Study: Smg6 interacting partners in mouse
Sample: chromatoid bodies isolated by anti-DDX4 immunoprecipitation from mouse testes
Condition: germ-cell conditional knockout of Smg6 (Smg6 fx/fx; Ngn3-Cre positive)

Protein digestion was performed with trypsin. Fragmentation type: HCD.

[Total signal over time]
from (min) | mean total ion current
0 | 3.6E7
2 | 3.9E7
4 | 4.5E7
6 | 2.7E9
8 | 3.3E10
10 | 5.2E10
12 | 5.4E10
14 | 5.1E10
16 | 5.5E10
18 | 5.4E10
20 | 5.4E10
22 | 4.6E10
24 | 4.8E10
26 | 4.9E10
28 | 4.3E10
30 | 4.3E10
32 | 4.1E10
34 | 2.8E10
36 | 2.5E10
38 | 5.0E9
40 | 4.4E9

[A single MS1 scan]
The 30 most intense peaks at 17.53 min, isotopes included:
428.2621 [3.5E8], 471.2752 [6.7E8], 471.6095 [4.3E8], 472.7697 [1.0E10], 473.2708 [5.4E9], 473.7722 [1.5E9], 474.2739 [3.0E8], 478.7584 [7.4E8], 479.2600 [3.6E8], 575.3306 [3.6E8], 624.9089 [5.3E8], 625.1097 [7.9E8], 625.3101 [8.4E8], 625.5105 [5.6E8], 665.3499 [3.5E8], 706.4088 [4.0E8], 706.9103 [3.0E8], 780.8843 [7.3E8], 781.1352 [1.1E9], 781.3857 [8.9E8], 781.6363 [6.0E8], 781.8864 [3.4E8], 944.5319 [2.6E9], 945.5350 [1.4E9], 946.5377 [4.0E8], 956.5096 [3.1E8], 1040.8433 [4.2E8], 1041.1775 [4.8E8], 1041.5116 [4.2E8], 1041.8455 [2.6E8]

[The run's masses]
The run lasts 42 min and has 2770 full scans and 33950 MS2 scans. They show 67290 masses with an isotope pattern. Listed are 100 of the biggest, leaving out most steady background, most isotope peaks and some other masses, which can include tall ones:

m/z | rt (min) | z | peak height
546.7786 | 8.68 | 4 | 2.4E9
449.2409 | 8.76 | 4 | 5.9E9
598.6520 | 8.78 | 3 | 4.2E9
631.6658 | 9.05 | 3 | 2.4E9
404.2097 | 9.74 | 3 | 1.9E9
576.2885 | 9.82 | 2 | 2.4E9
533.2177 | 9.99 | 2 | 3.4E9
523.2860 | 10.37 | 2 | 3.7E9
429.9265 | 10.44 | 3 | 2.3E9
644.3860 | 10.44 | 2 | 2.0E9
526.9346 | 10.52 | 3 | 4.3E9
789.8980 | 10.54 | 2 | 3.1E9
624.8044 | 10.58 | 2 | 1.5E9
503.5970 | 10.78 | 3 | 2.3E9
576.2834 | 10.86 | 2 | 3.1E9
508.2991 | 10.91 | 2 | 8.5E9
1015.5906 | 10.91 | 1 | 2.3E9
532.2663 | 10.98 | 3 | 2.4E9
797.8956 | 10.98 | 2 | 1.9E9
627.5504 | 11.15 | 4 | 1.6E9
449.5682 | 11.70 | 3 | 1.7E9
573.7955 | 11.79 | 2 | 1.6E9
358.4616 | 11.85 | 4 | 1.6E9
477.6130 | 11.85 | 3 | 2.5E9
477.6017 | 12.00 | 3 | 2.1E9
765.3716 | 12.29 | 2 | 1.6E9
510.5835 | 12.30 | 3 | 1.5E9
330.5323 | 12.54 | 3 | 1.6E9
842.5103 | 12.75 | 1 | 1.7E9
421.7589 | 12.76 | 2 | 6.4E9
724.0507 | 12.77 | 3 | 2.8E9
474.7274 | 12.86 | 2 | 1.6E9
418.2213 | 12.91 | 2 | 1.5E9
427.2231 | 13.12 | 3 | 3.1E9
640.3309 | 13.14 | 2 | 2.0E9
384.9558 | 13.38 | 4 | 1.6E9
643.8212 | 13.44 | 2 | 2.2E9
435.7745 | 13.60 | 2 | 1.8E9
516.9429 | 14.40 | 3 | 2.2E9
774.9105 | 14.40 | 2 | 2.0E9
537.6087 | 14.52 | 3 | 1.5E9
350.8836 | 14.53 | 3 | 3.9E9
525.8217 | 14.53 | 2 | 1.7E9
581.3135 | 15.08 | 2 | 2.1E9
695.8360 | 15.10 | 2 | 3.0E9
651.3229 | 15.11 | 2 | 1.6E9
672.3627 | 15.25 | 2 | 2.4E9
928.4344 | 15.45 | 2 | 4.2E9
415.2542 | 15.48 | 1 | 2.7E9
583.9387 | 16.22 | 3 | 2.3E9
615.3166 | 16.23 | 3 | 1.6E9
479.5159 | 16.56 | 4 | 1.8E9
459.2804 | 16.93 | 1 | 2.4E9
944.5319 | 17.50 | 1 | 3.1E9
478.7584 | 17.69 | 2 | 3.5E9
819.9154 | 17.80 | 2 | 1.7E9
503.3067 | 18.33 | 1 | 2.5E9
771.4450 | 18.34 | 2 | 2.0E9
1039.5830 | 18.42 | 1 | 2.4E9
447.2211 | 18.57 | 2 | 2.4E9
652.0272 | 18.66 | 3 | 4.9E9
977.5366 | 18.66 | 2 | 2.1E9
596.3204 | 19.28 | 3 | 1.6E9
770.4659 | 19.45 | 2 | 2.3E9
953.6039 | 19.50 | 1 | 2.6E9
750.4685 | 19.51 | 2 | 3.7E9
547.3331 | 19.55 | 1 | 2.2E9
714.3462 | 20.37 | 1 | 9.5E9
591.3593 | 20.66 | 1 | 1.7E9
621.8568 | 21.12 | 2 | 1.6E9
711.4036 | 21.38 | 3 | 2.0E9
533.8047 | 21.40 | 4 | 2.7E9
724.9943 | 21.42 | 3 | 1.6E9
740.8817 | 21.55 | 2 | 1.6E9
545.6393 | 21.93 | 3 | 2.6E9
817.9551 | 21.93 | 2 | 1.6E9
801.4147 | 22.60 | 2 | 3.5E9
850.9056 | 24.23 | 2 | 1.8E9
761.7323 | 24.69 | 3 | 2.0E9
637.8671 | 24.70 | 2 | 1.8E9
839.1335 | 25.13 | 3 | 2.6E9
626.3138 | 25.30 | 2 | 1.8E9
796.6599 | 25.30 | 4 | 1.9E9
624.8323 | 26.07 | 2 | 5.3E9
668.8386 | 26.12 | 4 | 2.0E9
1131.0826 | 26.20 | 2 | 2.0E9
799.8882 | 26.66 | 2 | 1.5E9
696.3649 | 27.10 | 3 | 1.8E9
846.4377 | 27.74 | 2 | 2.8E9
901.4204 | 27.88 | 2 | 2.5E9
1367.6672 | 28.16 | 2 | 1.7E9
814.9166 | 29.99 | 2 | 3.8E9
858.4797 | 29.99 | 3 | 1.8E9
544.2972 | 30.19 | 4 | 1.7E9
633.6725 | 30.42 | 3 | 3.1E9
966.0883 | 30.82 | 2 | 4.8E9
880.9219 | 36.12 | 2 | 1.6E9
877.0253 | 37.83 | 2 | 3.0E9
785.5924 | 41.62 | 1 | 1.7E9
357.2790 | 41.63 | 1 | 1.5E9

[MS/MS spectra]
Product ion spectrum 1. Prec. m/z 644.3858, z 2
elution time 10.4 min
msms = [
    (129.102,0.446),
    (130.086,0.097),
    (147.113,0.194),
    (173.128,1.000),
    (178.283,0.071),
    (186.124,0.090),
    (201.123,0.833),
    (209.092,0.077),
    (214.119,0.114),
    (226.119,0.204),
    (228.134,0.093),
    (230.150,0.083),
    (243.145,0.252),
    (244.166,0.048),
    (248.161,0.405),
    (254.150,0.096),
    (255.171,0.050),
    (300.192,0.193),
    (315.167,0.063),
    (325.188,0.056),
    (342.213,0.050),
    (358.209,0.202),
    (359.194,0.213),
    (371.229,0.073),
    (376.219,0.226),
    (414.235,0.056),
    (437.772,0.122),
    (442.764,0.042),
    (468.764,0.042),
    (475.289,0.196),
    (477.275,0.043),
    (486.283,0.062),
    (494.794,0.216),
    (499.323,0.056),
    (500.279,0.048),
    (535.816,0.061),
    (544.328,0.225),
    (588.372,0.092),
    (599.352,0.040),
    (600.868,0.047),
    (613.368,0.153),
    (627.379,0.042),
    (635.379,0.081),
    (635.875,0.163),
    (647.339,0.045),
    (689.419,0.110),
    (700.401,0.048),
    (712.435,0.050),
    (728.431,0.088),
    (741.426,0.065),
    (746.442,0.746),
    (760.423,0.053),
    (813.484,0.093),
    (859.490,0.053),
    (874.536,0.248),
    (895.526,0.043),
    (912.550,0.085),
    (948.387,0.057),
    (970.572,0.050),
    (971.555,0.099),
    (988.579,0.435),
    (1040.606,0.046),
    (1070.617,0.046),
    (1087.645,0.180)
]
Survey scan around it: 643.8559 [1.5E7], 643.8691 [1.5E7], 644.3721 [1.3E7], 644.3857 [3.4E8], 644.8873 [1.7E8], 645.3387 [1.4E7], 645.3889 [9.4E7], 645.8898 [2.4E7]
Peak annotations: [(173.13, "a2"), (201.12, "b2"), (746.44, "y7"), (129.10, "y1-H2O"), (988.58, "y9"), (248.16, "y2"), (243.15, "NK internal"), (874.54, "y8"), (376.22, "y3"), (544.33, "y10++"), (494.79, "y9++"), (359.19, "y3-NH3"), (358.21, "y3-H2O"), (475.29, "y4"), (147.11, "y1"), (300.19, "b3"), (1087.65, "y10"), (635.88, "precursor-NH3++"), (437.77, "y8++"), (214.12, "VN internal"), (689.42, "y6"), (971.56, "y9-NH3"), (130.09, "y1-NH3"), (228.13, "VQ internal"), (813.48, "b8"), (588.37, "y5"), (186.12, "KG internal"), (728.43, "y7-H2O"), (912.55, "b9"), (230.15, "y2-H2O"), (635.38, "precursor-H2O++"), (371.23, "GTLV internal"), (486.28, "y9-NH3++"), (535.82, "y10-NH3++"), (414.24, "b4"), (342.21, "VNK internal"), (970.57, "y9-H2O"), (700.40, "b7"), (600.87, "y11++"), (1040.61, "b10"), (1070.62, "y10-NH3"), (895.53, "b9-NH3"), (599.35, "b6")]
Likeliest peptide: SLVNKGTLVQTK 0.99

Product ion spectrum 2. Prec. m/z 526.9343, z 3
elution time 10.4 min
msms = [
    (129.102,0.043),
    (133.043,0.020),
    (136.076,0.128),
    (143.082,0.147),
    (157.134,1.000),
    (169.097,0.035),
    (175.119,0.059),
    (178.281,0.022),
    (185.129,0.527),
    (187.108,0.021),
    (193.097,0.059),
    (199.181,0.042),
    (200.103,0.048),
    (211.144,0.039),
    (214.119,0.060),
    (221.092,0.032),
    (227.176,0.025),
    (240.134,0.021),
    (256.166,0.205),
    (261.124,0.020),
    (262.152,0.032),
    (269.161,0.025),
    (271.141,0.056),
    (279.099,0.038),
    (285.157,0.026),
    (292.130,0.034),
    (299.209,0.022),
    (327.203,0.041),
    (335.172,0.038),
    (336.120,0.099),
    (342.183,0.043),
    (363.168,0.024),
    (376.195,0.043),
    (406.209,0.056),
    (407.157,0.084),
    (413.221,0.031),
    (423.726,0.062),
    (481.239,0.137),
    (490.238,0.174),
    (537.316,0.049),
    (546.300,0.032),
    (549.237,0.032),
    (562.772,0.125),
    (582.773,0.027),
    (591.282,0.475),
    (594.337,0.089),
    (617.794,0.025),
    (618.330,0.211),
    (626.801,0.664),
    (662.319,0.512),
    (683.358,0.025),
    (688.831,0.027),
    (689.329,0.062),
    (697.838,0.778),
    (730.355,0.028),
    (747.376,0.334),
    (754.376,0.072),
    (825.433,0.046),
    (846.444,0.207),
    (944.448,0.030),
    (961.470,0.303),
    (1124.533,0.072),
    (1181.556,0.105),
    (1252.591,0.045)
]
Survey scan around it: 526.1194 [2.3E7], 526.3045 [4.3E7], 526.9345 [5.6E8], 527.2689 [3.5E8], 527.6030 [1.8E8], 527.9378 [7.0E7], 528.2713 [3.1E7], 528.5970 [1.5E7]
Peak annotations: [(157.13, "a2"), (697.84, "y13++"), (626.80, "y11++"), (185.13, "b2"), (662.32, "y12++"), (591.28, "y10++"), (747.38, "y6"), (961.47, "b10"), (618.33, "b7"), (846.44, "y7"), (256.17, "b3"), (490.24, "y4"), (143.08, "AA internal"), (481.24, "y8++"), (136.08, "Y immonium"), (562.77, "y9++"), (1181.56, "y10"), (336.12, "GYD internal"), (407.16, "AGYD internal"), (754.38, "y14++"), (1124.53, "y9"), (423.73, "y7++"), (689.33, "y13-NH3++"), (214.12, "AAA internal"), (193.10, "GY-CO internal"), (175.12, "y1"), (271.14, "AAAG internal"), (200.10, "AAG internal"), (1252.59, "y11"), (376.20, "y3"), (327.20, "b4"), (279.10, "YD internal"), (292.13, "AGY internal"), (221.09, "GY internal"), (262.15, "y2"), (944.45, "y8-NH3"), (730.36, "y6-NH3"), (688.83, "y13-H2O++"), (582.77, "y10-NH3++"), (617.79, "y11-H2O++"), (363.17, "AAGY internal"), (299.21, "a4")]
Likeliest peptide: ALAAAGYDVEKNNSR 0.99

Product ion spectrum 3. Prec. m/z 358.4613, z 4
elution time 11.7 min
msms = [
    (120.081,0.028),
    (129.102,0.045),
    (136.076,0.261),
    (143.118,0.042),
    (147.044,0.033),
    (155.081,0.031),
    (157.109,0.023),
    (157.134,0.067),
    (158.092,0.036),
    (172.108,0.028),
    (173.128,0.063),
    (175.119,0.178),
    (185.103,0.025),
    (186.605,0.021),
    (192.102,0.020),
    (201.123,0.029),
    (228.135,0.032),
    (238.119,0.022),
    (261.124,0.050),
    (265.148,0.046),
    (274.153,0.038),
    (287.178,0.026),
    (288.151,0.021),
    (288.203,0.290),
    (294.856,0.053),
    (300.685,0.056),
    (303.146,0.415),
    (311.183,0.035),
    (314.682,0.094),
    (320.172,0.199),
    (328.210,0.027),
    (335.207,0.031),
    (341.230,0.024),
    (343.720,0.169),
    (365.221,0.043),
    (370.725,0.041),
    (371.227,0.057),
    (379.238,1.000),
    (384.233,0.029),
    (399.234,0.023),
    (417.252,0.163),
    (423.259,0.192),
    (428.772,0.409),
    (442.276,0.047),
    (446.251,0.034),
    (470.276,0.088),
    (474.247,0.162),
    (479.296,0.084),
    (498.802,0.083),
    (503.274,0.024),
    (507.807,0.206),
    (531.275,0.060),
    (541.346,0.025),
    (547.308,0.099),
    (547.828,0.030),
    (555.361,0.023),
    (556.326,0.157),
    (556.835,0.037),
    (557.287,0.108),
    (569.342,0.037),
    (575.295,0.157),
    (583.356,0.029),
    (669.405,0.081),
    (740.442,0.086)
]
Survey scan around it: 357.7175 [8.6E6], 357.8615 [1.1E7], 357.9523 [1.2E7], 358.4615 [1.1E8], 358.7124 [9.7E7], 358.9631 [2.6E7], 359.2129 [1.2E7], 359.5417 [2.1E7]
Peak annotations: [(379.24, "y6++"), (303.15, "b2-NH3"), (428.77, "y7++"), (288.20, "y2"), (136.08, "Y immonium"), (507.81, "y9++"), (320.17, "b2"), (423.26, "y11+++"), (175.12, "y1"), (343.72, "y5++"), (474.25, "b4"), (575.30, "b5"), (557.29, "b5-H2O"), (470.28, "ALRE internal"), (740.44, "y6-NH3"), (479.30, "y8++"), (498.80, "y9-H2O++"), (669.41, "y5-NH3"), (173.13, "TV-CO internal"), (371.23, "y10+++"), (370.73, "y6-NH3++"), (158.09, "y1-NH3"), (311.18, "RPG internal"), (446.25, "a4"), (335.21, "y5-NH3++"), (155.08, "PG internal"), (201.12, "TV internal"), (287.18, "y4++"), (341.23, "ALR internal"), (399.23, "y3-H2O"), (157.11, "y1-H2O"), (288.15, "b5++")]
Likeliest peptide: YRPGTVALREIR 0.99

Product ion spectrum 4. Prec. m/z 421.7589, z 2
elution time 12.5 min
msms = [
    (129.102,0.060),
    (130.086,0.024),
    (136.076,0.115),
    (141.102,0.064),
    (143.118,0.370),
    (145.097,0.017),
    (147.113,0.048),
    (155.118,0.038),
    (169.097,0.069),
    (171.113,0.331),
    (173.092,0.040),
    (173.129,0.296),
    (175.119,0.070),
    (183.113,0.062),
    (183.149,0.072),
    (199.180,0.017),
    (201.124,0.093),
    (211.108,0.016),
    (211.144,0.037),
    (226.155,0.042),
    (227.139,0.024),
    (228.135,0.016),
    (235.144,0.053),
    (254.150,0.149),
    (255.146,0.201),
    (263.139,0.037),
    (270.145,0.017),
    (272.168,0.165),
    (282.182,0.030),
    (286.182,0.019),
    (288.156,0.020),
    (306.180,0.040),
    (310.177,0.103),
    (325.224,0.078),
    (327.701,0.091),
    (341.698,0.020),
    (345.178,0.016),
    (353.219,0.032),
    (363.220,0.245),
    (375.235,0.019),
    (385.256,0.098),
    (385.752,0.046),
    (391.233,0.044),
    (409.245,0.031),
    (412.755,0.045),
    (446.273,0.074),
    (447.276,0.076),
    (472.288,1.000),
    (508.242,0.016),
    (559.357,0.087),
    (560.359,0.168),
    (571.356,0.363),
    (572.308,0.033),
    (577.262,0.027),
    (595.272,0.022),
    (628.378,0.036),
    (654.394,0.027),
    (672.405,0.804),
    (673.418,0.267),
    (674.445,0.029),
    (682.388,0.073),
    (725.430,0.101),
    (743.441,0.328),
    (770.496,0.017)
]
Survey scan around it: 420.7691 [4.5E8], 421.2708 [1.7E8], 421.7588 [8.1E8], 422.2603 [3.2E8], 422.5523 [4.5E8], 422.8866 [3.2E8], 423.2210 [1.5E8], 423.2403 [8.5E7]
Peak annotations: [(472.29, "y4"), (672.41, "y6"), (143.12, "a2"), (571.36, "y5"), (171.11, "b2"), (743.44, "y7"), (173.13, "TV-CO internal"), (363.22, "y7-H2O++"), (255.15, "y2-NH3"), (254.15, "b3-H2O"), (725.43, "y7-H2O"), (385.26, "y3"), (201.12, "TV internal"), (327.70, "y6-H2O++"), (183.15, "LP-CO internal"), (175.12, "y1"), (183.11, "TV-H2O internal"), (412.76, "precursor-H2O++"), (173.09, "AT internal"), (211.14, "LP internal"), (353.22, "b4-H2O"), (654.39, "y6-H2O"), (288.16, "TVS internal"), (286.18, "y5++"), (270.15, "TVS-H2O internal"), (145.10, "AT-CO internal"), (228.14, "y4-NH3++")]
Likeliest peptide: VATVSLPR 0.99
Likely interfering peptide: KESYSVYVYK [z=3] - y1 147.11, y2 310.18, b3 345.18, y3 409.25, b4 508.24, y4 572.31, b5 595.27

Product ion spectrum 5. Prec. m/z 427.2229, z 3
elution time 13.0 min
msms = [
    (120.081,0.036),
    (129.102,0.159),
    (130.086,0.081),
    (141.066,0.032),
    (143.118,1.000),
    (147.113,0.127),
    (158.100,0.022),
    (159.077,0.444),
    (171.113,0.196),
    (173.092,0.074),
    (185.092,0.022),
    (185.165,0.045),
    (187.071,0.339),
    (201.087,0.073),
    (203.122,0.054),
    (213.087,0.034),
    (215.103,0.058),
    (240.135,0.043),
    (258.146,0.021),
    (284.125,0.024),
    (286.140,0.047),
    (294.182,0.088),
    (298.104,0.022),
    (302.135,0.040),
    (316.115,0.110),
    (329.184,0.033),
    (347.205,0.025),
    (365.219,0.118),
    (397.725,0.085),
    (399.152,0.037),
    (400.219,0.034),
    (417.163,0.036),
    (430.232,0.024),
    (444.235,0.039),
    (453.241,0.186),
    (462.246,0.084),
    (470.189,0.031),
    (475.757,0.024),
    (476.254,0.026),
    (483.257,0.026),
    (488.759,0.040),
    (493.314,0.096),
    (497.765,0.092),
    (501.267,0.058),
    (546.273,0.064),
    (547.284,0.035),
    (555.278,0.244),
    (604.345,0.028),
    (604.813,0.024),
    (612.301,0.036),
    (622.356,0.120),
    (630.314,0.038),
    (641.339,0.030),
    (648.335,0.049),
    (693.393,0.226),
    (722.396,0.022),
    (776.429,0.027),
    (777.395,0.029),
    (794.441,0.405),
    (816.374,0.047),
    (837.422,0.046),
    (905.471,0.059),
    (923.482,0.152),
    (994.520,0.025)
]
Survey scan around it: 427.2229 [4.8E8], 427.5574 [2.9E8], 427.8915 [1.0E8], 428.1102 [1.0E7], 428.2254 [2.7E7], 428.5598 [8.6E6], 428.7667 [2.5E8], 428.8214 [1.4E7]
Peak annotations: [(143.12, "a2"), (159.08, "DA-CO internal"), (794.44, "y7"), (187.07, "DA internal"), (555.28, "y10++"), (693.39, "y6"), (171.11, "b2"), (453.24, "y8-H2O++"), (129.10, "y1-H2O"), (923.48, "y8"), (147.11, "y1"), (622.36, "y5"), (365.22, "y3"), (316.12, "DAE internal"), (493.31, "y4"), (497.77, "y9++"), (294.18, "y2"), (397.73, "y7++"), (462.25, "y8++"), (130.09, "y1-NH3"), (173.09, "TA internal"), (201.09, "AE internal"), (546.27, "y10-H2O++"), (905.47, "y8-H2O"), (215.10, "VD internal"), (286.14, "b3"), (302.14, "AET internal"), (488.76, "y9-H2O++"), (120.08, "F immonium"), (417.16, "DAET internal"), (400.22, "AEKA internal"), (329.18, "AEK internal"), (604.35, "y5-H2O"), (776.43, "y7-H2O"), (476.25, "EKAF internal"), (994.52, "y9"), (347.21, "y6++"), (430.23, "TAEK internal"), (284.13, "AET-H2O internal"), (604.81, "y11++"), (298.10, "DAE-H2O internal"), (258.15, "a3")]
Likeliest peptide: AVDAETAEKAFK 0.99

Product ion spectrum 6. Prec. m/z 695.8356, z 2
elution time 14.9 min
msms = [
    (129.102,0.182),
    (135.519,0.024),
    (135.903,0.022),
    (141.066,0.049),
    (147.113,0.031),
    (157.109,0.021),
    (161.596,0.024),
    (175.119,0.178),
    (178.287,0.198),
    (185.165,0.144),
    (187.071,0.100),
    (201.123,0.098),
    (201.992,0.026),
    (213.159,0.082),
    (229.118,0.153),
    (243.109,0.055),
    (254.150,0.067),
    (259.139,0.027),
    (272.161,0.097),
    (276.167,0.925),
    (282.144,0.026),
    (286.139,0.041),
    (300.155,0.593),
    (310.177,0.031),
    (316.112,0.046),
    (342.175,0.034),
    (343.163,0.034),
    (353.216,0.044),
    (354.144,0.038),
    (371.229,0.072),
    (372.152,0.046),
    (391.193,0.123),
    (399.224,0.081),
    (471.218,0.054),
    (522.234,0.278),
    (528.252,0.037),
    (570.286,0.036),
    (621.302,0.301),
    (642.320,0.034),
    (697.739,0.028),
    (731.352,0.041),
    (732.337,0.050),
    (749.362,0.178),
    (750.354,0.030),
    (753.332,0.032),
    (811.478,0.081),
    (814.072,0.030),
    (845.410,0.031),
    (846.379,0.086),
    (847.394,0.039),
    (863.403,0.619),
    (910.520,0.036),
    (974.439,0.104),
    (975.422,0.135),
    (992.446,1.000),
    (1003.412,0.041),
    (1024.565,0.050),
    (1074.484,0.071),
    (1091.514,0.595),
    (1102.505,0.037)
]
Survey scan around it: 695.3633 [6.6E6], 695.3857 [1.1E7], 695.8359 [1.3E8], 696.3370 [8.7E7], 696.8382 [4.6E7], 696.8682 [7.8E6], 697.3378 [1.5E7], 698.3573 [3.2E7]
Peak annotations: [(992.45, "y8"), (276.17, "y2"), (863.40, "y7"), (1091.51, "y9"), (300.16, "b3"), (621.30, "y5"), (522.23, "y4"), (175.12, "y1"), (749.36, "y6"), (229.12, "DI internal"), (185.17, "IV-CO internal"), (975.42, "y8-NH3"), (391.19, "y3"), (974.44, "y8-H2O"), (187.07, "b2"), (201.12, "DI-CO internal"), (272.16, "a3"), (846.38, "y7-NH3"), (213.16, "IV internal"), (399.22, "b4"), (371.23, "a4"), (1074.48, "y9-NH3"), (243.11, "NQ internal"), (471.22, "VENQ internal"), (732.34, "y6-NH3"), (372.15, "ENQ internal"), (731.35, "y6-H2O"), (342.18, "NQV internal"), (343.16, "VEN internal"), (259.14, "y2-NH3"), (282.14, "b3-H2O"), (157.11, "y1-H2O")]
Likeliest peptide: ADIVENQVMDTR 0.99

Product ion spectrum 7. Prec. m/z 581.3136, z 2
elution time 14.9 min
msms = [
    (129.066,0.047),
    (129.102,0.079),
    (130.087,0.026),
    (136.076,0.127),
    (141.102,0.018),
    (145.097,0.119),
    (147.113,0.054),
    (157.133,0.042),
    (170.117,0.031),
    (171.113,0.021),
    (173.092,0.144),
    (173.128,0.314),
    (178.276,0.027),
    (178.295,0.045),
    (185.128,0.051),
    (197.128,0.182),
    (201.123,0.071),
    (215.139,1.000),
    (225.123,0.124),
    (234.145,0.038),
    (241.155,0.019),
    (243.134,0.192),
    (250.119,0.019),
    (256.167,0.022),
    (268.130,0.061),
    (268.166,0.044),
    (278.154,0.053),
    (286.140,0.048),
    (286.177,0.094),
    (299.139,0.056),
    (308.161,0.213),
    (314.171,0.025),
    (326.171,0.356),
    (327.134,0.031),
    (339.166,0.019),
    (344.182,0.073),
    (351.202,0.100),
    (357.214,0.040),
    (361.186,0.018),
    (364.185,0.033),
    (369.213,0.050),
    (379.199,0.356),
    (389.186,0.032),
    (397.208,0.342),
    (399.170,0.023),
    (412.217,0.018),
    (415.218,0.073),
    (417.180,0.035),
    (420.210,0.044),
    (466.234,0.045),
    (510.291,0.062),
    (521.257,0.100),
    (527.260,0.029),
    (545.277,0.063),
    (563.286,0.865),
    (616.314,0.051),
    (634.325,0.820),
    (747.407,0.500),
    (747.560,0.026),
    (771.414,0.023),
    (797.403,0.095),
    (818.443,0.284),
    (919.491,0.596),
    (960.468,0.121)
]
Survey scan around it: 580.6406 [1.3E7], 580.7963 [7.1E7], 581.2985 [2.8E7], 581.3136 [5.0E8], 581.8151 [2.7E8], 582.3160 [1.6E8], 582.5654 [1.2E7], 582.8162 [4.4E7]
Peak annotations: [(215.14, "a2"), (563.29, "y5"), (634.33, "y6"), (919.49, "y9"), (747.41, "y7"), (326.17, "b3-H2O"), (379.20, "y3"), (397.21, "b4-H2O"), (818.44, "y8"), (243.13, "b2"), (173.09, "TA internal"), (225.12, "b2-H2O"), (145.10, "TA-CO internal"), (286.18, "ITA internal"), (129.10, "y1-H2O"), (415.22, "b4"), (344.18, "b3"), (545.28, "y5-H2O"), (510.29, "b5-H2O"), (268.13, "PST-H2O internal"), (147.11, "y1"), (278.15, "y2"), (185.13, "AL internal"), (616.31, "y6-H2O"), (369.21, "LAPS internal"), (286.14, "PST internal"), (466.23, "y4"), (268.17, "ITA-H2O internal"), (157.13, "AL-CO internal"), (357.21, "TALA internal"), (417.18, "PSTM internal"), (130.09, "y1-NH3"), (256.17, "ALA internal"), (361.19, "y3-H2O")]
Likeliest peptide: EITALAPSTMK 0.99

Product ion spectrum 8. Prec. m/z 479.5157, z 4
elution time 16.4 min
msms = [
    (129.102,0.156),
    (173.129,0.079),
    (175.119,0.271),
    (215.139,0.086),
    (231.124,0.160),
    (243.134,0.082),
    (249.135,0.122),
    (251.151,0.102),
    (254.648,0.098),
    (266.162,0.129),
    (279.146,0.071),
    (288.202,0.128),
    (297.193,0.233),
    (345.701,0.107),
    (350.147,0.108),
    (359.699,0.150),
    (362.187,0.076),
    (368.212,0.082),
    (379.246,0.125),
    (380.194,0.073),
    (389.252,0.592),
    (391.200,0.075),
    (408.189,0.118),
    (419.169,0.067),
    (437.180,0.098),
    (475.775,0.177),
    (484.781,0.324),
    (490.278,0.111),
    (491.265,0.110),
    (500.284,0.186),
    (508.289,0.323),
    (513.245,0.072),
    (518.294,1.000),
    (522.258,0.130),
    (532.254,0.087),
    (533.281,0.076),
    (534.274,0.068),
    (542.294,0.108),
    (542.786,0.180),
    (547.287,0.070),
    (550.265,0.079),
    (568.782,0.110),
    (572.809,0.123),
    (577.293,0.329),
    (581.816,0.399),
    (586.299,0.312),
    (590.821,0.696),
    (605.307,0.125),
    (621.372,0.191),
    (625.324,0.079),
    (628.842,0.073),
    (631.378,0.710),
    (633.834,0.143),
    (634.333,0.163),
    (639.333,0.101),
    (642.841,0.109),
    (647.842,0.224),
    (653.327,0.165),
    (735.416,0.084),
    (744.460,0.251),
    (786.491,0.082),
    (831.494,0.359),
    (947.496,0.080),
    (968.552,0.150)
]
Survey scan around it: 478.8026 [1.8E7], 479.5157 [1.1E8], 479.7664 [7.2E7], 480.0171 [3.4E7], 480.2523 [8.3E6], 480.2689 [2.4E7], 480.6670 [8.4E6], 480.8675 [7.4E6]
Peak annotations: [(518.29, "y4"), (631.38, "y5"), (590.82, "y10++"), (389.25, "y3"), (581.82, "y10-H2O++"), (831.49, "y7"), (577.29, "b10-H2O++"), (484.78, "y8++"), (508.29, "b4"), (586.30, "b10++"), (175.12, "y1"), (744.46, "y6"), (647.84, "y11++"), (621.37, "b5"), (500.28, "y4-H2O"), (542.79, "b9++"), (475.78, "y8-H2O++"), (634.33, "b11-H2O++ isotope"), (968.55, "y8"), (359.70, "b6-NH3++"), (633.83, "b11-H2O++"), (266.16, "b2"), (288.20, "y2"), (379.25, "b3"), (249.14, "b2-NH3"), (490.28, "b4-H2O"), (491.27, "b4-NH3"), (642.84, "b11++"), (350.15, "PDH internal"), (542.29, "y9++"), (251.15, "HL internal"), (639.33, "y11-NH3++"), (437.18, "PDHS internal"), (254.65, "b4++"), (215.14, "TL internal"), (735.42, "b6"), (243.13, "LE internal"), (368.21, "b6++"), (947.50, "b8"), (550.27, "PDHSI internal"), (362.19, "b9+++"), (391.20, "b10+++"), (380.19, "HLE internal")]
Likeliest peptide: KHLEINPDHSIIETLR 0.99

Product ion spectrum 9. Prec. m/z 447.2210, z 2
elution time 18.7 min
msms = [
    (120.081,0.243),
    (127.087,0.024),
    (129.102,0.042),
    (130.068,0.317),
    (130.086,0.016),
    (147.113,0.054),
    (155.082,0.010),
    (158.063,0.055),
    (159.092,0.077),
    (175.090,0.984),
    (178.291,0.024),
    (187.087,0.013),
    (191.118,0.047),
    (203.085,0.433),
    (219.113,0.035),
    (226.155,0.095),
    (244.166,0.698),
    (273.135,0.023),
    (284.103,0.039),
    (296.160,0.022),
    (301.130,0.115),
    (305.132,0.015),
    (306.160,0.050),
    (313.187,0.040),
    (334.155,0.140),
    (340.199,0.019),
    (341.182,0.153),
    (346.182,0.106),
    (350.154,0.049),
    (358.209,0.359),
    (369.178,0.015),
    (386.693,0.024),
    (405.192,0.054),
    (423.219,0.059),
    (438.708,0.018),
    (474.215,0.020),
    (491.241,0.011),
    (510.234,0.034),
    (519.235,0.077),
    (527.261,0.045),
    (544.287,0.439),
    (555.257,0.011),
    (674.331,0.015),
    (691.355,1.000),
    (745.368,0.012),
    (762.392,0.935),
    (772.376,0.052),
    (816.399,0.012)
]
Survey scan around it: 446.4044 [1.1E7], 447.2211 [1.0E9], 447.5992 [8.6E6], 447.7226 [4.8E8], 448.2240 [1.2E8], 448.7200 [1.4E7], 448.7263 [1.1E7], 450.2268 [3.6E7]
Peak annotations: [(691.36, "y5"), (175.09, "a2"), (762.39, "y6"), (244.17, "y2"), (544.29, "y4"), (203.09, "b2"), (358.21, "y3"), (120.08, "F immonium"), (341.18, "y3-NH3"), (334.16, "FW internal"), (301.13, "WN internal"), (346.18, "y5++"), (226.16, "y2-H2O"), (519.24, "AFWN internal"), (159.09, "W immonium"), (405.19, "AFW internal"), (147.11, "y1"), (306.16, "FW-CO internal"), (350.15, "b3"), (191.12, "AF-CO internal"), (527.26, "y4-NH3"), (129.10, "y1-H2O"), (219.11, "AF internal"), (273.14, "WN-CO internal"), (340.20, "y3-H2O"), (438.71, "precursor-NH3++"), (130.09, "y1-NH3"), (674.33, "y5-NH3"), (745.37, "y6-NH3")]
Likeliest peptide: MAFWNPK 0.99

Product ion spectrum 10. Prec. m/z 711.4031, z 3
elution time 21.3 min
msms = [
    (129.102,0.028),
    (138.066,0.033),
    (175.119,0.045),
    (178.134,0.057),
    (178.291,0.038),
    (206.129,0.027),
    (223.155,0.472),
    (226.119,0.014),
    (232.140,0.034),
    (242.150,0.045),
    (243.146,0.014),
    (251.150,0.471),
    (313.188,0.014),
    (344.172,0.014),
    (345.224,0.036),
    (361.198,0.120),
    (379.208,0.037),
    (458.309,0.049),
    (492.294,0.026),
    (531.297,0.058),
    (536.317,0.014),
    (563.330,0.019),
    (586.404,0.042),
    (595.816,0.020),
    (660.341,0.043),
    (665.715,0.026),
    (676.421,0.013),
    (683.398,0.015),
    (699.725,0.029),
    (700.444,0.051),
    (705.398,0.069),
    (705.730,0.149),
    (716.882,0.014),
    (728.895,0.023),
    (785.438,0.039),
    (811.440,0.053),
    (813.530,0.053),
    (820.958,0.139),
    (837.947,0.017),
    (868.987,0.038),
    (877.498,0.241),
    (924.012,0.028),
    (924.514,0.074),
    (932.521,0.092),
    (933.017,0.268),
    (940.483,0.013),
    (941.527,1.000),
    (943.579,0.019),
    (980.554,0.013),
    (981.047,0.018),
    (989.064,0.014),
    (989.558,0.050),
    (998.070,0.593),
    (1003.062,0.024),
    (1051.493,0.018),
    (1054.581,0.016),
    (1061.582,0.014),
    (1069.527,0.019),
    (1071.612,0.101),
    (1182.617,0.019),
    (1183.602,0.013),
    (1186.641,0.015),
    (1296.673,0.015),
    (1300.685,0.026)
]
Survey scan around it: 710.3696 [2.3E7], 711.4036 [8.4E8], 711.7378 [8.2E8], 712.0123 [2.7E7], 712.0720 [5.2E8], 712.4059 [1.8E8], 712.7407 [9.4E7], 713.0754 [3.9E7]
Peak annotations: [(941.53, "y16++"), (998.07, "y17++"), (223.16, "a2"), (251.15, "b2"), (933.02, "y16-NH3++"), (877.50, "y15++"), (705.73, "precursor-NH3+++"), (820.96, "y14++"), (361.20, "b3-H2O"), (1071.61, "y9"), (932.52, "y16-H2O++"), (705.40, "precursor-H2O+++"), (531.30, "b9++"), (813.53, "y7"), (700.44, "y6"), (989.56, "y17-NH3++"), (458.31, "y4"), (175.12, "y1"), (242.15, "LQ internal"), (660.34, "b11++"), (586.40, "y5"), (785.44, "y13++"), (868.99, "y15-NH3++"), (379.21, "b3"), (345.22, "y3"), (232.14, "y2"), (492.29, "b4"), (1300.69, "y11"), (665.72, "y17+++"), (728.90, "y12++"), (595.82, "b10++"), (563.33, "b5"), (837.95, "b14++"), (1054.58, "y9-NH3"), (1186.64, "y10"), (1061.58, "b9"), (989.06, "y17-H2O++"), (536.32, "y9++"), (716.88, "b12++"), (313.19, "QLA internal"), (243.15, "NK internal")]
Likeliest peptide: HLQLAIRNDEELNKLLGR 0.99

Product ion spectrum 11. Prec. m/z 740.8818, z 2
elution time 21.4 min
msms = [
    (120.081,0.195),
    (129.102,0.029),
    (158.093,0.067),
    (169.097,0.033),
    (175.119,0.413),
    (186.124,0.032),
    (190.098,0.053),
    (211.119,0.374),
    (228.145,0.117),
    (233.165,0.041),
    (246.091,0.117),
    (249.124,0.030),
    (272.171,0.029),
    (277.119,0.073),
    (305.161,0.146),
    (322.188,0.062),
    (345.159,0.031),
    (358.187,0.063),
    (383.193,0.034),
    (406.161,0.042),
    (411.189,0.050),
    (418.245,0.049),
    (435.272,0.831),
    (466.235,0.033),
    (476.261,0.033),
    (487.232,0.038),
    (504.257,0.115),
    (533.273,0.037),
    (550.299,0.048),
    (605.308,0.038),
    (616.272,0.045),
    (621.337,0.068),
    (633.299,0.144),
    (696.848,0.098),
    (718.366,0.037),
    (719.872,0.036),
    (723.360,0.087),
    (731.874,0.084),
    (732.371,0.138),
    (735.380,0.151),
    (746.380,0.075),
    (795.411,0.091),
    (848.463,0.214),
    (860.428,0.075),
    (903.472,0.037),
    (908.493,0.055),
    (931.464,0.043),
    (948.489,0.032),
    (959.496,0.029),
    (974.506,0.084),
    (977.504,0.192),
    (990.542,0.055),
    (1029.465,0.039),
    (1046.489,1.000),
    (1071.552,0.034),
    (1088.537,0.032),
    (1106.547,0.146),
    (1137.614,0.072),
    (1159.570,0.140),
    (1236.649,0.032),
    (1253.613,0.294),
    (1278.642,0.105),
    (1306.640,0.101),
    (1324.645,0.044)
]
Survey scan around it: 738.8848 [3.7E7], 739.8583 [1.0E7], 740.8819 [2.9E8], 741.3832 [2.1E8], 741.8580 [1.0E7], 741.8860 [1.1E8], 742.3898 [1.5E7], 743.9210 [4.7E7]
Peak annotations: [(1046.49, "b9"), (435.27, "y3"), (175.12, "y1"), (211.12, "b2-NH3"), (1253.61, "y10"), (848.46, "y7"), (120.08, "F immonium"), (977.50, "y8"), (735.38, "y6"), (305.16, "y2-NH3"), (1106.55, "y9"), (633.30, "b5"), (1159.57, "b10"), (732.37, "precursor-NH3++"), (228.15, "b2"), (504.26, "b4"), (1278.64, "a11"), (1306.64, "b11"), (696.85, "y11-NH3++"), (731.87, "precursor-H2O++"), (860.43, "b7"), (746.38, "b6"), (277.12, "FE internal"), (621.34, "y5"), (158.09, "y1-NH3"), (358.19, "b3-NH3"), (322.19, "y2"), (418.25, "y3-NH3"), (550.30, "y4"), (616.27, "b5-NH3"), (931.46, "b8"), (406.16, "FEE internal"), (1029.47, "b9-NH3"), (487.23, "b4-NH3"), (605.31, "a5"), (903.47, "a8"), (533.27, "y4-NH3"), (466.24, "b8++"), (476.26, "a4"), (1088.54, "y9-H2O"), (249.12, "FE-CO internal"), (959.50, "y8-H2O")]
Likeliest peptide: ARFEELNADLFR 0.99

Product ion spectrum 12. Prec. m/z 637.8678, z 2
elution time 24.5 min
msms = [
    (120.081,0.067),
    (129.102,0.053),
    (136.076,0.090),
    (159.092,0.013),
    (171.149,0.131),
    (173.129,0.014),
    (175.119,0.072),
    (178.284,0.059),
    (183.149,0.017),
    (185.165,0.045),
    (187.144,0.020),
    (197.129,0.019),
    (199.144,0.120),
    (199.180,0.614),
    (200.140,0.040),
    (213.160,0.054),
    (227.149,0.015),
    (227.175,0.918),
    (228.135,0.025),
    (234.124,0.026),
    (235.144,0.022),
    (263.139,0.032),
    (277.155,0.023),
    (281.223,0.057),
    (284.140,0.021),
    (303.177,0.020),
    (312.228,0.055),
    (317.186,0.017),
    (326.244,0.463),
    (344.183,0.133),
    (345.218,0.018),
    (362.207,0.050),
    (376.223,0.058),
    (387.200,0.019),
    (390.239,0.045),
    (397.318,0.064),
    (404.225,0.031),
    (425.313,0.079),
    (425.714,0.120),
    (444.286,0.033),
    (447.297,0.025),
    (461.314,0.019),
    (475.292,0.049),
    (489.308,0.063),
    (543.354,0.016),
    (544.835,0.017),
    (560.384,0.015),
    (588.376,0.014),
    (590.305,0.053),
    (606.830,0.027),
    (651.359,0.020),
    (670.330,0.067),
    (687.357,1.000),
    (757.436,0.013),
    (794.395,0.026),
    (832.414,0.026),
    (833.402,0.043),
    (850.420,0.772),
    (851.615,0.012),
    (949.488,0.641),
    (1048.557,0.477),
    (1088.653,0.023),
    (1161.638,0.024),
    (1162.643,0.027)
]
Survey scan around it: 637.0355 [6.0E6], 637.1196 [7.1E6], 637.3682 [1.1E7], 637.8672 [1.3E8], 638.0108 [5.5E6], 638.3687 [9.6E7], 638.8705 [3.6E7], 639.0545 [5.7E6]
Peak annotations: [(687.36, "y5"), (227.18, "b2"), (850.42, "y6"), (949.49, "y7"), (199.18, "a2"), (1048.56, "y8"), (326.24, "b3"), (344.18, "y5++"), (171.15, "VV-CO internal"), (199.14, "VV internal"), (425.71, "y6++"), (136.08, "Y immonium"), (425.31, "b4"), (175.12, "y1"), (670.33, "y5-NH3"), (397.32, "a4"), (312.23, "LVV internal"), (213.16, "LV internal"), (590.31, "y4"), (362.21, "VVY internal"), (475.29, "LVVY internal"), (185.17, "LV-CO internal"), (833.40, "y6-NH3"), (263.14, "VY internal"), (404.23, "y3"), (1162.64, "y9 isotope"), (832.41, "y6-H2O"), (1161.64, "y9"), (235.14, "VY-CO internal"), (284.14, "PW internal"), (303.18, "y2"), (387.20, "y3-NH3"), (560.38, "a5"), (588.38, "b5"), (159.09, "W immonium")]
Likeliest peptide: LLVVYPWTQR 0.99

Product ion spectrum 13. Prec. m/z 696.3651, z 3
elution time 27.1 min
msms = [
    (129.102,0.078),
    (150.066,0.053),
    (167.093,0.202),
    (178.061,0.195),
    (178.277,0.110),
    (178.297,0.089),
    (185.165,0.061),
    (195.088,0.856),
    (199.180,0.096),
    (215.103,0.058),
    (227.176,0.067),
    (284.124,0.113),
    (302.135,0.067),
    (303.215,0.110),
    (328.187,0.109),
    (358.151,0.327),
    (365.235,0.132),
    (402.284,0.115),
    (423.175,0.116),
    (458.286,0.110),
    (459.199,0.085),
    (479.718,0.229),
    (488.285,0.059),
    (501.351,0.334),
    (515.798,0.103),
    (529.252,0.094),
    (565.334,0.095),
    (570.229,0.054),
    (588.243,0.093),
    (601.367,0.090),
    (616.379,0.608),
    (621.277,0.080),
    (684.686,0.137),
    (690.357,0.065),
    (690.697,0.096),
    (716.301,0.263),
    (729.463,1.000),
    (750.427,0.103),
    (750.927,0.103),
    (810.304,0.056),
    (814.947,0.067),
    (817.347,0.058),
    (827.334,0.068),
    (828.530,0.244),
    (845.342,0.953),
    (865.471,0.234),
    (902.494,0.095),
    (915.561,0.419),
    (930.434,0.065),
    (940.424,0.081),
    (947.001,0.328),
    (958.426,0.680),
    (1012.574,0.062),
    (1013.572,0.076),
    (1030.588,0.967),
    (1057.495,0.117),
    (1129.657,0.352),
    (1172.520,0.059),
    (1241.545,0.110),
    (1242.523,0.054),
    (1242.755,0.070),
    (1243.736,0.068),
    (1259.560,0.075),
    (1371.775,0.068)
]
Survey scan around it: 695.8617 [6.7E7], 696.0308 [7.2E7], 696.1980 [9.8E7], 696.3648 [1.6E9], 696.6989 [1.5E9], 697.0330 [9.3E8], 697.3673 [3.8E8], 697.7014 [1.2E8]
Peak annotations: [(729.46, "y6"), (1030.59, "y9"), (845.34, "b8"), (195.09, "b2"), (958.43, "b9"), (616.38, "y5"), (915.56, "y8"), (1129.66, "y10"), (501.35, "y4"), (947.00, "y17++"), (358.15, "b3"), (716.30, "b7"), (828.53, "y7"), (865.47, "y16++"), (479.72, "b9++"), (167.09, "a2"), (365.24, "y6++"), (1057.50, "b10"), (423.18, "b8++"), (402.28, "y3"), (284.12, "VDS-H2O internal"), (458.29, "y8++"), (1241.55, "b12-H2O"), (303.22, "y2"), (328.19, "LVD internal"), (750.93, "y14++ isotope"), (515.80, "y9++"), (750.43, "y14++"), (690.70, "precursor-H2O+++ isotope"), (565.33, "y10++"), (529.25, "b10++"), (588.24, "b5"), (459.20, "b4"), (940.42, "b9-H2O"), (621.28, "b12-H2O++"), (129.10, "y1-H2O"), (1013.57, "y9-NH3"), (1259.56, "b12"), (827.33, "b8-H2O"), (1371.78, "y12"), (814.95, "y15++"), (302.14, "VDS internal"), (690.36, "precursor-H2O+++"), (930.43, "a9"), (1012.57, "y9-H2O"), (1172.52, "b11"), (215.10, "VD internal"), (817.35, "a8"), (570.23, "b5-H2O")]
Likeliest peptide: GHYTEGAELVDSVLDVVRK 0.99

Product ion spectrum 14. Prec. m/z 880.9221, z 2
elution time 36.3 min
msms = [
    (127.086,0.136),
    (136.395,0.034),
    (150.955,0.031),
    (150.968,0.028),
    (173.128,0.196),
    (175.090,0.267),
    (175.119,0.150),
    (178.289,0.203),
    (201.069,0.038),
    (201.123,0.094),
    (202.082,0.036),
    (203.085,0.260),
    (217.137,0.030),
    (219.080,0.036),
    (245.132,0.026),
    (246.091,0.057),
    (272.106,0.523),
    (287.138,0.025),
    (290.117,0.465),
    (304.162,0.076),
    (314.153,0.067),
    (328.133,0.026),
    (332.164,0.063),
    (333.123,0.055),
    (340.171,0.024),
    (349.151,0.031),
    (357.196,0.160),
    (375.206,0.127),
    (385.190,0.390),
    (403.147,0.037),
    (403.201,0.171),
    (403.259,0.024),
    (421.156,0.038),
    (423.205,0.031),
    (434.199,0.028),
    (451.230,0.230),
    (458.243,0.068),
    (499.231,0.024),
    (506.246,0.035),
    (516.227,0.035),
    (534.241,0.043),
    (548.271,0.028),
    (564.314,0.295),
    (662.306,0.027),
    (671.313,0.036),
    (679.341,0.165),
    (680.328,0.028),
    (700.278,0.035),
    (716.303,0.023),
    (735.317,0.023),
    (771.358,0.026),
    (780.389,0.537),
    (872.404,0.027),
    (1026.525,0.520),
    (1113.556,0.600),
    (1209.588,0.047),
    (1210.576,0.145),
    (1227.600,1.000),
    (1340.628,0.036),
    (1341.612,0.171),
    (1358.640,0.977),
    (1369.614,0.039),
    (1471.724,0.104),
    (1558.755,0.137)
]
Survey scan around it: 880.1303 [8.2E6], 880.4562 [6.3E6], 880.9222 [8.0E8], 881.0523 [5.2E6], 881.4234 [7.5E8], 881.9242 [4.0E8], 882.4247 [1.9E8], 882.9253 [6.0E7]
Peak annotations: [(1227.60, "y10"), (1358.64, "y11"), (1113.56, "y9"), (780.39, "y6"), (272.11, "b3-H2O"), (1026.53, "y8"), (290.12, "b3"), (385.19, "b4-H2O"), (564.31, "y4"), (175.09, "a2"), (203.09, "b2"), (451.23, "y3"), (173.13, "SI-CO internal"), (403.20, "b4"), (1341.61, "y11-NH3"), (679.34, "y5"), (175.12, "y1"), (1210.58, "y10-NH3"), (1558.76, "y13"), (375.21, "a4"), (1471.72, "y12"), (201.12, "SI internal"), (304.16, "y2"), (314.15, "MSI-H2O internal"), (332.16, "MSI internal"), (246.09, "MN internal"), (333.12, "MNS internal"), (1209.59, "y10-H2O"), (534.24, "b5"), (201.07, "MS-H2O internal"), (219.08, "MS internal"), (671.31, "y11-NH3++"), (202.08, "NS internal"), (1340.63, "y11-H2O"), (506.25, "a5"), (516.23, "b5-H2O"), (349.15, "NSF internal"), (217.14, "IM-CO internal"), (434.20, "y3-NH3"), (548.27, "y9-H2O++"), (872.40, "precursor-NH3++"), (245.13, "IM internal"), (287.14, "y2-NH3"), (735.32, "b7")]
Likeliest peptide: AMSIMNSFVTDIFER 0.99

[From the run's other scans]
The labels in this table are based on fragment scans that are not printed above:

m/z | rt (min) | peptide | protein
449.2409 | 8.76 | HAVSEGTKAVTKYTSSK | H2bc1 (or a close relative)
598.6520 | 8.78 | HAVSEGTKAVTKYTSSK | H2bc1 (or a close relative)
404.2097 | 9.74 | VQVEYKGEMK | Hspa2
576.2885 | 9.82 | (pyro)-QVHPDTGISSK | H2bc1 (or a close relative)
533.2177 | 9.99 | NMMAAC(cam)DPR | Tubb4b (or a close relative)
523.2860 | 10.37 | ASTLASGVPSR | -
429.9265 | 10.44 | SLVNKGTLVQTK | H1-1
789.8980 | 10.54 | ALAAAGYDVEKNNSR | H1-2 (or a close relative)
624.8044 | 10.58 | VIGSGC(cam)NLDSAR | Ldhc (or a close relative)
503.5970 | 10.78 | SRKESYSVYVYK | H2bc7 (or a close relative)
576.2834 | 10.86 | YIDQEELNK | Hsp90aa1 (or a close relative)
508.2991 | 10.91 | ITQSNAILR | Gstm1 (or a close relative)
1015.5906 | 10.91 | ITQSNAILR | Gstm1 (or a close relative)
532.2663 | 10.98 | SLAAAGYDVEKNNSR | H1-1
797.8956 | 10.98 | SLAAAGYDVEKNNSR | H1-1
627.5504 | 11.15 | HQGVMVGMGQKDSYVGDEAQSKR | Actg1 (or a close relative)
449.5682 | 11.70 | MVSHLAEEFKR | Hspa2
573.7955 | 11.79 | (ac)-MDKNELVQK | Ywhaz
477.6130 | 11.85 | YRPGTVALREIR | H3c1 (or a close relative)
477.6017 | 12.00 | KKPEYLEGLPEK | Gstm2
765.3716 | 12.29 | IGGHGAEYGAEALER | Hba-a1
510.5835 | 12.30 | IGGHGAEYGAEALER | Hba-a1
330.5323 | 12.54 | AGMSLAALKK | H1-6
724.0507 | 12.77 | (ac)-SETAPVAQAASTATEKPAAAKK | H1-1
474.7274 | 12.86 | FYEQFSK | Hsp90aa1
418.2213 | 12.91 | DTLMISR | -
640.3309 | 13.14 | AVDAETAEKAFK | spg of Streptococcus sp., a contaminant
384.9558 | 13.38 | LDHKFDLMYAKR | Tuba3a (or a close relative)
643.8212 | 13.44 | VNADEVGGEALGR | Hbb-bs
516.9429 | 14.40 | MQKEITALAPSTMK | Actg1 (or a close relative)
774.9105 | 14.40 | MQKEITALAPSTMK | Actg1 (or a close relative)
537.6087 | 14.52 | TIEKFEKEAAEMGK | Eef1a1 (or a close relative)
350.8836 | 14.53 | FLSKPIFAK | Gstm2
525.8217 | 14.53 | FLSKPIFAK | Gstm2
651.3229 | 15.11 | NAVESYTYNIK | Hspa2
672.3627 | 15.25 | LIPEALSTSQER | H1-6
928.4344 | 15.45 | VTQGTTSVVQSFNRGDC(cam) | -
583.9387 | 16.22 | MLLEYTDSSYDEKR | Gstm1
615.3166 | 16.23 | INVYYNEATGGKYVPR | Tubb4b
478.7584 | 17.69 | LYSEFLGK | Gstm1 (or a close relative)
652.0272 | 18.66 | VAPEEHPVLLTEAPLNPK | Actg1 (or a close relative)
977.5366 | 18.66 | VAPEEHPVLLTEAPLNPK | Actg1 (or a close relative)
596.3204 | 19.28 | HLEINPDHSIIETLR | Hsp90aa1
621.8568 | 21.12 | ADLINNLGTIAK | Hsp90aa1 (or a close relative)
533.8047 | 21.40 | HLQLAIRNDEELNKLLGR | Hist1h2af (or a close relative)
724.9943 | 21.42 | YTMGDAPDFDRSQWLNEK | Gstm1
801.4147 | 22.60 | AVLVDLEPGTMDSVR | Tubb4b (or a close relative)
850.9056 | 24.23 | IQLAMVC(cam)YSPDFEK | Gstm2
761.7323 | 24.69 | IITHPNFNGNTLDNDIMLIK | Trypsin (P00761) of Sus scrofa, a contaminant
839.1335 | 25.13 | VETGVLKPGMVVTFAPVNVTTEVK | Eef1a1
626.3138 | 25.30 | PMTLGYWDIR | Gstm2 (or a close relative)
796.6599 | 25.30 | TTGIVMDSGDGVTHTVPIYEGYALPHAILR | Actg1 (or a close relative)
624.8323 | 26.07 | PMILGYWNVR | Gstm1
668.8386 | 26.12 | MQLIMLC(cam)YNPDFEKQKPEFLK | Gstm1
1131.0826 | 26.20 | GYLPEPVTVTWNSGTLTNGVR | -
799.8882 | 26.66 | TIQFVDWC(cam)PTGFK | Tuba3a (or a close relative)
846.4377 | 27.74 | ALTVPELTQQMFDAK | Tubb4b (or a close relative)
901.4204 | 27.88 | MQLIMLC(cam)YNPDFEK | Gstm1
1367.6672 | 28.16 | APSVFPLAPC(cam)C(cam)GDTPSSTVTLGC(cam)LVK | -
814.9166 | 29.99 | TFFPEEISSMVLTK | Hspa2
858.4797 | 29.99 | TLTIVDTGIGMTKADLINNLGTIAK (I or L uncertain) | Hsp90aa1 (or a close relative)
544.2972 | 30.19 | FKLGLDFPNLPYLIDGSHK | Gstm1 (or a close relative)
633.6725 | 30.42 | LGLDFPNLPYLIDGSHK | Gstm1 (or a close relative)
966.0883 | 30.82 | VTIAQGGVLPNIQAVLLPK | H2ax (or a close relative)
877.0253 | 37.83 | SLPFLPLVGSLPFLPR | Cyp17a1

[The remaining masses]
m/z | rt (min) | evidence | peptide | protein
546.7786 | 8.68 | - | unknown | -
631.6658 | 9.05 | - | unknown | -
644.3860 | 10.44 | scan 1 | SLVNKGTLVQTK | H1-1
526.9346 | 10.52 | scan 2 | ALAAAGYDVEKNNSR | H1-2 (or a close relative)
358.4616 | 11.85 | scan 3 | YRPGTVALREIR | H3c1 (or a close relative)
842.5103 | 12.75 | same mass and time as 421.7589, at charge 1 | VATVSLPR | Trypsin (P00761) of Sus scrofa, a contaminant
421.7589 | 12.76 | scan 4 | VATVSLPR | Trypsin (P00761) of Sus scrofa, a contaminant
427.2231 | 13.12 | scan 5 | AVDAETAEKAFK | spg of Streptococcus sp., a contaminant
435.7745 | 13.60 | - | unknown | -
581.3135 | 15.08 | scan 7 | EITALAPSTMK | Actg1 (or a close relative)
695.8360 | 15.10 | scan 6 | ADIVENQVMDTR | Gstm1
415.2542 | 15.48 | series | probably an ethoxylated polymer, in a series with steps of C2H4O | -
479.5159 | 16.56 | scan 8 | KHLEINPDHSIIETLR | Hsp90aa1
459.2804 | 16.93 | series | probably an ethoxylated polymer, in a series with steps of C2H4O | -
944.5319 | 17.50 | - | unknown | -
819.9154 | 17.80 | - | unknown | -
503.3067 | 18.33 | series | probably an ethoxylated polymer, in a series with steps of C2H4O | -
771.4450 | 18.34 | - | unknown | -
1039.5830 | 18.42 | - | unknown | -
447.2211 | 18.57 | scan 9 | MAFWNPK | Gstm2
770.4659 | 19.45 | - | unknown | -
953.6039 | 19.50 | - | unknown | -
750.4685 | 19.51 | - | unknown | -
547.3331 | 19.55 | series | probably an ethoxylated polymer, in a series with steps of C2H4O | -
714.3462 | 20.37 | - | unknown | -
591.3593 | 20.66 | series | probably an ethoxylated polymer, in a series with steps of C2H4O | -
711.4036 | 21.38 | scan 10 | HLQLAIRNDEELNKLLGR | Hist1h2af (or a close relative)
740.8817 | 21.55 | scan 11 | ARFEELNADLFR | Hspa2 (or a close relative)
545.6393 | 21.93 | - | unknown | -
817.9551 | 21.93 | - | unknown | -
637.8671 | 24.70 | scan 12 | LLVVYPWTQR | Hbb-bs (or a close relative)
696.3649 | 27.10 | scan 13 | GHYTEGAELVDSVLDVVRK | Tubb4b (or a close relative)
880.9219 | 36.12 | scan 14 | AMSIMNSFVTDIFER | H2bc1
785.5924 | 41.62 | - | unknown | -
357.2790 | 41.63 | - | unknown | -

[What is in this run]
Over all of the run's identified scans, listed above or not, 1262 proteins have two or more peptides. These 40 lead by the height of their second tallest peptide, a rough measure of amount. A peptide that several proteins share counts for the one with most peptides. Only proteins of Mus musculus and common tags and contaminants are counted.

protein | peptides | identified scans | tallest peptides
Histone H2B type 1-A (H2bc1, P70696) | 28 | 81 | 7.4E9 5.9E9 2.4E9
Glutathione S-transferase Mu 1 (Gstm1, P10649) | 52 | 180 | 8.5E9 5.3E9 4.7E9
Histone H2AX (H2ax, P27661) | 20 | 46 | 1.1E10 4.8E9 5.4E8
Actin, cytoplasmic 2 (Actg1, P63260) | 41 | 215 | 4.9E9 4.0E9 2.5E9
Tubulin beta-4B chain (Tubb4b, P68372) | 47 | 179 | 3.5E9 3.4E9 2.8E9
Heat shock protein HSP 90-alpha (Hsp90aa1, P07901) | 78 | 337 | 3.1E9 3.1E9 1.8E9
Heat shock-related 70 kDa protein 2 (Hspa2, P17156) | 67 | 189 | 3.8E9 2.9E9 2.1E9
Elongation factor 1-alpha 1 (Eef1a1, P10126) | 43 | 148 | 4.2E9 2.9E9 2.6E9
Trypsin (P00761, Sus scrofa), a common contaminant | 8 | 21 | 6.4E9 2.5E9 2.0E9
Glutathione S-transferase Mu 2 (Gstm2, P15626) | 37 | 86 | 3.9E9 2.4E9 2.1E9
Histone H1.1 (H1-1, P43275) | 18 | 41 | 2.8E9 2.4E9 2.3E9
Histone H2B type 1-F/J/L (H2bc7, P10853) (or a close relative) | 9 | 28 | 6.3E9 2.3E9 1.4E9
Tubulin alpha-3 chain (Tuba3a, P05214) | 34 | 129 | 2.5E9 2.0E9 1.6E9
Beta-globin (Hbb-bs, A8DUK4) | 17 | 35 | 2.2E9 1.8E9 5.7E8
Histone H1t (H1-6, Q07133) | 8 | 14 | 2.4E9 1.6E9 2.2E8
Histone H3.1 (H3c1, P68433) | 25 | 63 | 2.5E9 1.4E9 1.1E9
Immunoglobulin G-binding protein G (spg, P06654, Streptococcus sp.), a common contaminant | 22 | 44 | 3.1E9 1.4E9 1.1E9
Steroid 17-alpha-hydroxylase/17,20 lyase (Cyp17a1, P27786) | 38 | 68 | 3.0E9 1.3E9 5.0E8
Histone H1.2 (H1-2, P15864) | 26 | 54 | 4.3E9 1.3E9 1.1E9
Histone H4 (H4c1, P62806) | 18 | 33 | 1.5E9 1.2E9 1.1E9
Betaine--homocysteine S-methyltransferase 1 (Bhmt, O35490) | 44 | 102 | 1.1E9 1.0E9 8.8E8
Endoplasmin (Hsp90b1, P08113) | 50 | 150 | 1.1E9 9.5E8 8.3E8
Piwi-like protein 1 (Piwil1, Q9JMB7) | 71 | 134 | 9.5E8 9.4E8 7.1E8
Glyceraldehyde-3-phosphate dehydrogenase (Gapdh, P16858) | 26 | 68 | 1.4E9 8.9E8 8.2E8
Aldehyde dehydrogenase 1A1 (Aldh1a1, P24549) | 50 | 117 | 1.5E9 8.2E8 7.0E8
Phosphoglycerate mutase 1 (Pgam1, Q9DBJ1) | 16 | 29 | 8.8E8 8.1E8 4.4E8
L-lactate dehydrogenase C chain (Ldhc, P00342) | 25 | 41 | 1.5E9 7.9E8 4.6E8
NADP-dependent malic enzyme (Me1, P06801) | 39 | 89 | 1.0E9 7.6E8 5.2E8
Vimentin (Vim, P20152) | 44 | 82 | 8.3E8 7.5E8 6.3E8
Aldo-keto reductase family 1, member C-like (Akr1cl, Q3UXL1) | 25 | 56 | 1.1E9 7.2E8 6.5E8
Isocitrate dehydrogenase [NADP] cytoplasmic (Idh1, O88844) | 37 | 73 | 7.2E8 7.0E8 4.2E8
Transitional endoplasmic reticulum ATPase (Vcp, Q01853) | 69 | 150 | 1.5E9 6.8E8 5.0E8
14-3-3 protein zeta/delta (Ywhaz, P63101) | 21 | 38 | 1.6E9 6.7E8 6.3E8
Argininosuccinate synthase (Ass1, P16460) | 31 | 63 | 8.4E8 6.6E8 4.8E8
ATP-dependent RNA helicase DDX4 (Ddx4, Q61496) | 56 | 96 | 1.0E9 6.4E8 5.9E8
Peroxiredoxin-1 (Prdx1, P35700) | 20 | 35 | 6.1E8 5.8E8 4.0E8
Poly(rC)-binding protein 1 (Pcbp1, P60335) | 16 | 35 | 7.8E8 5.8E8 4.2E8
GTP-binding nuclear protein Ran (Ran, P62827) | 16 | 31 | 8.8E8 5.7E8 4.9E8
Alpha globin 1 (Hba-a1, Q91VB8) | 14 | 37 | 1.6E9 5.6E8 2.8E8
Histone H1.4 (H1-4, P43274) | 11 | 16 | 6.7E8 5.6E8 4.4E8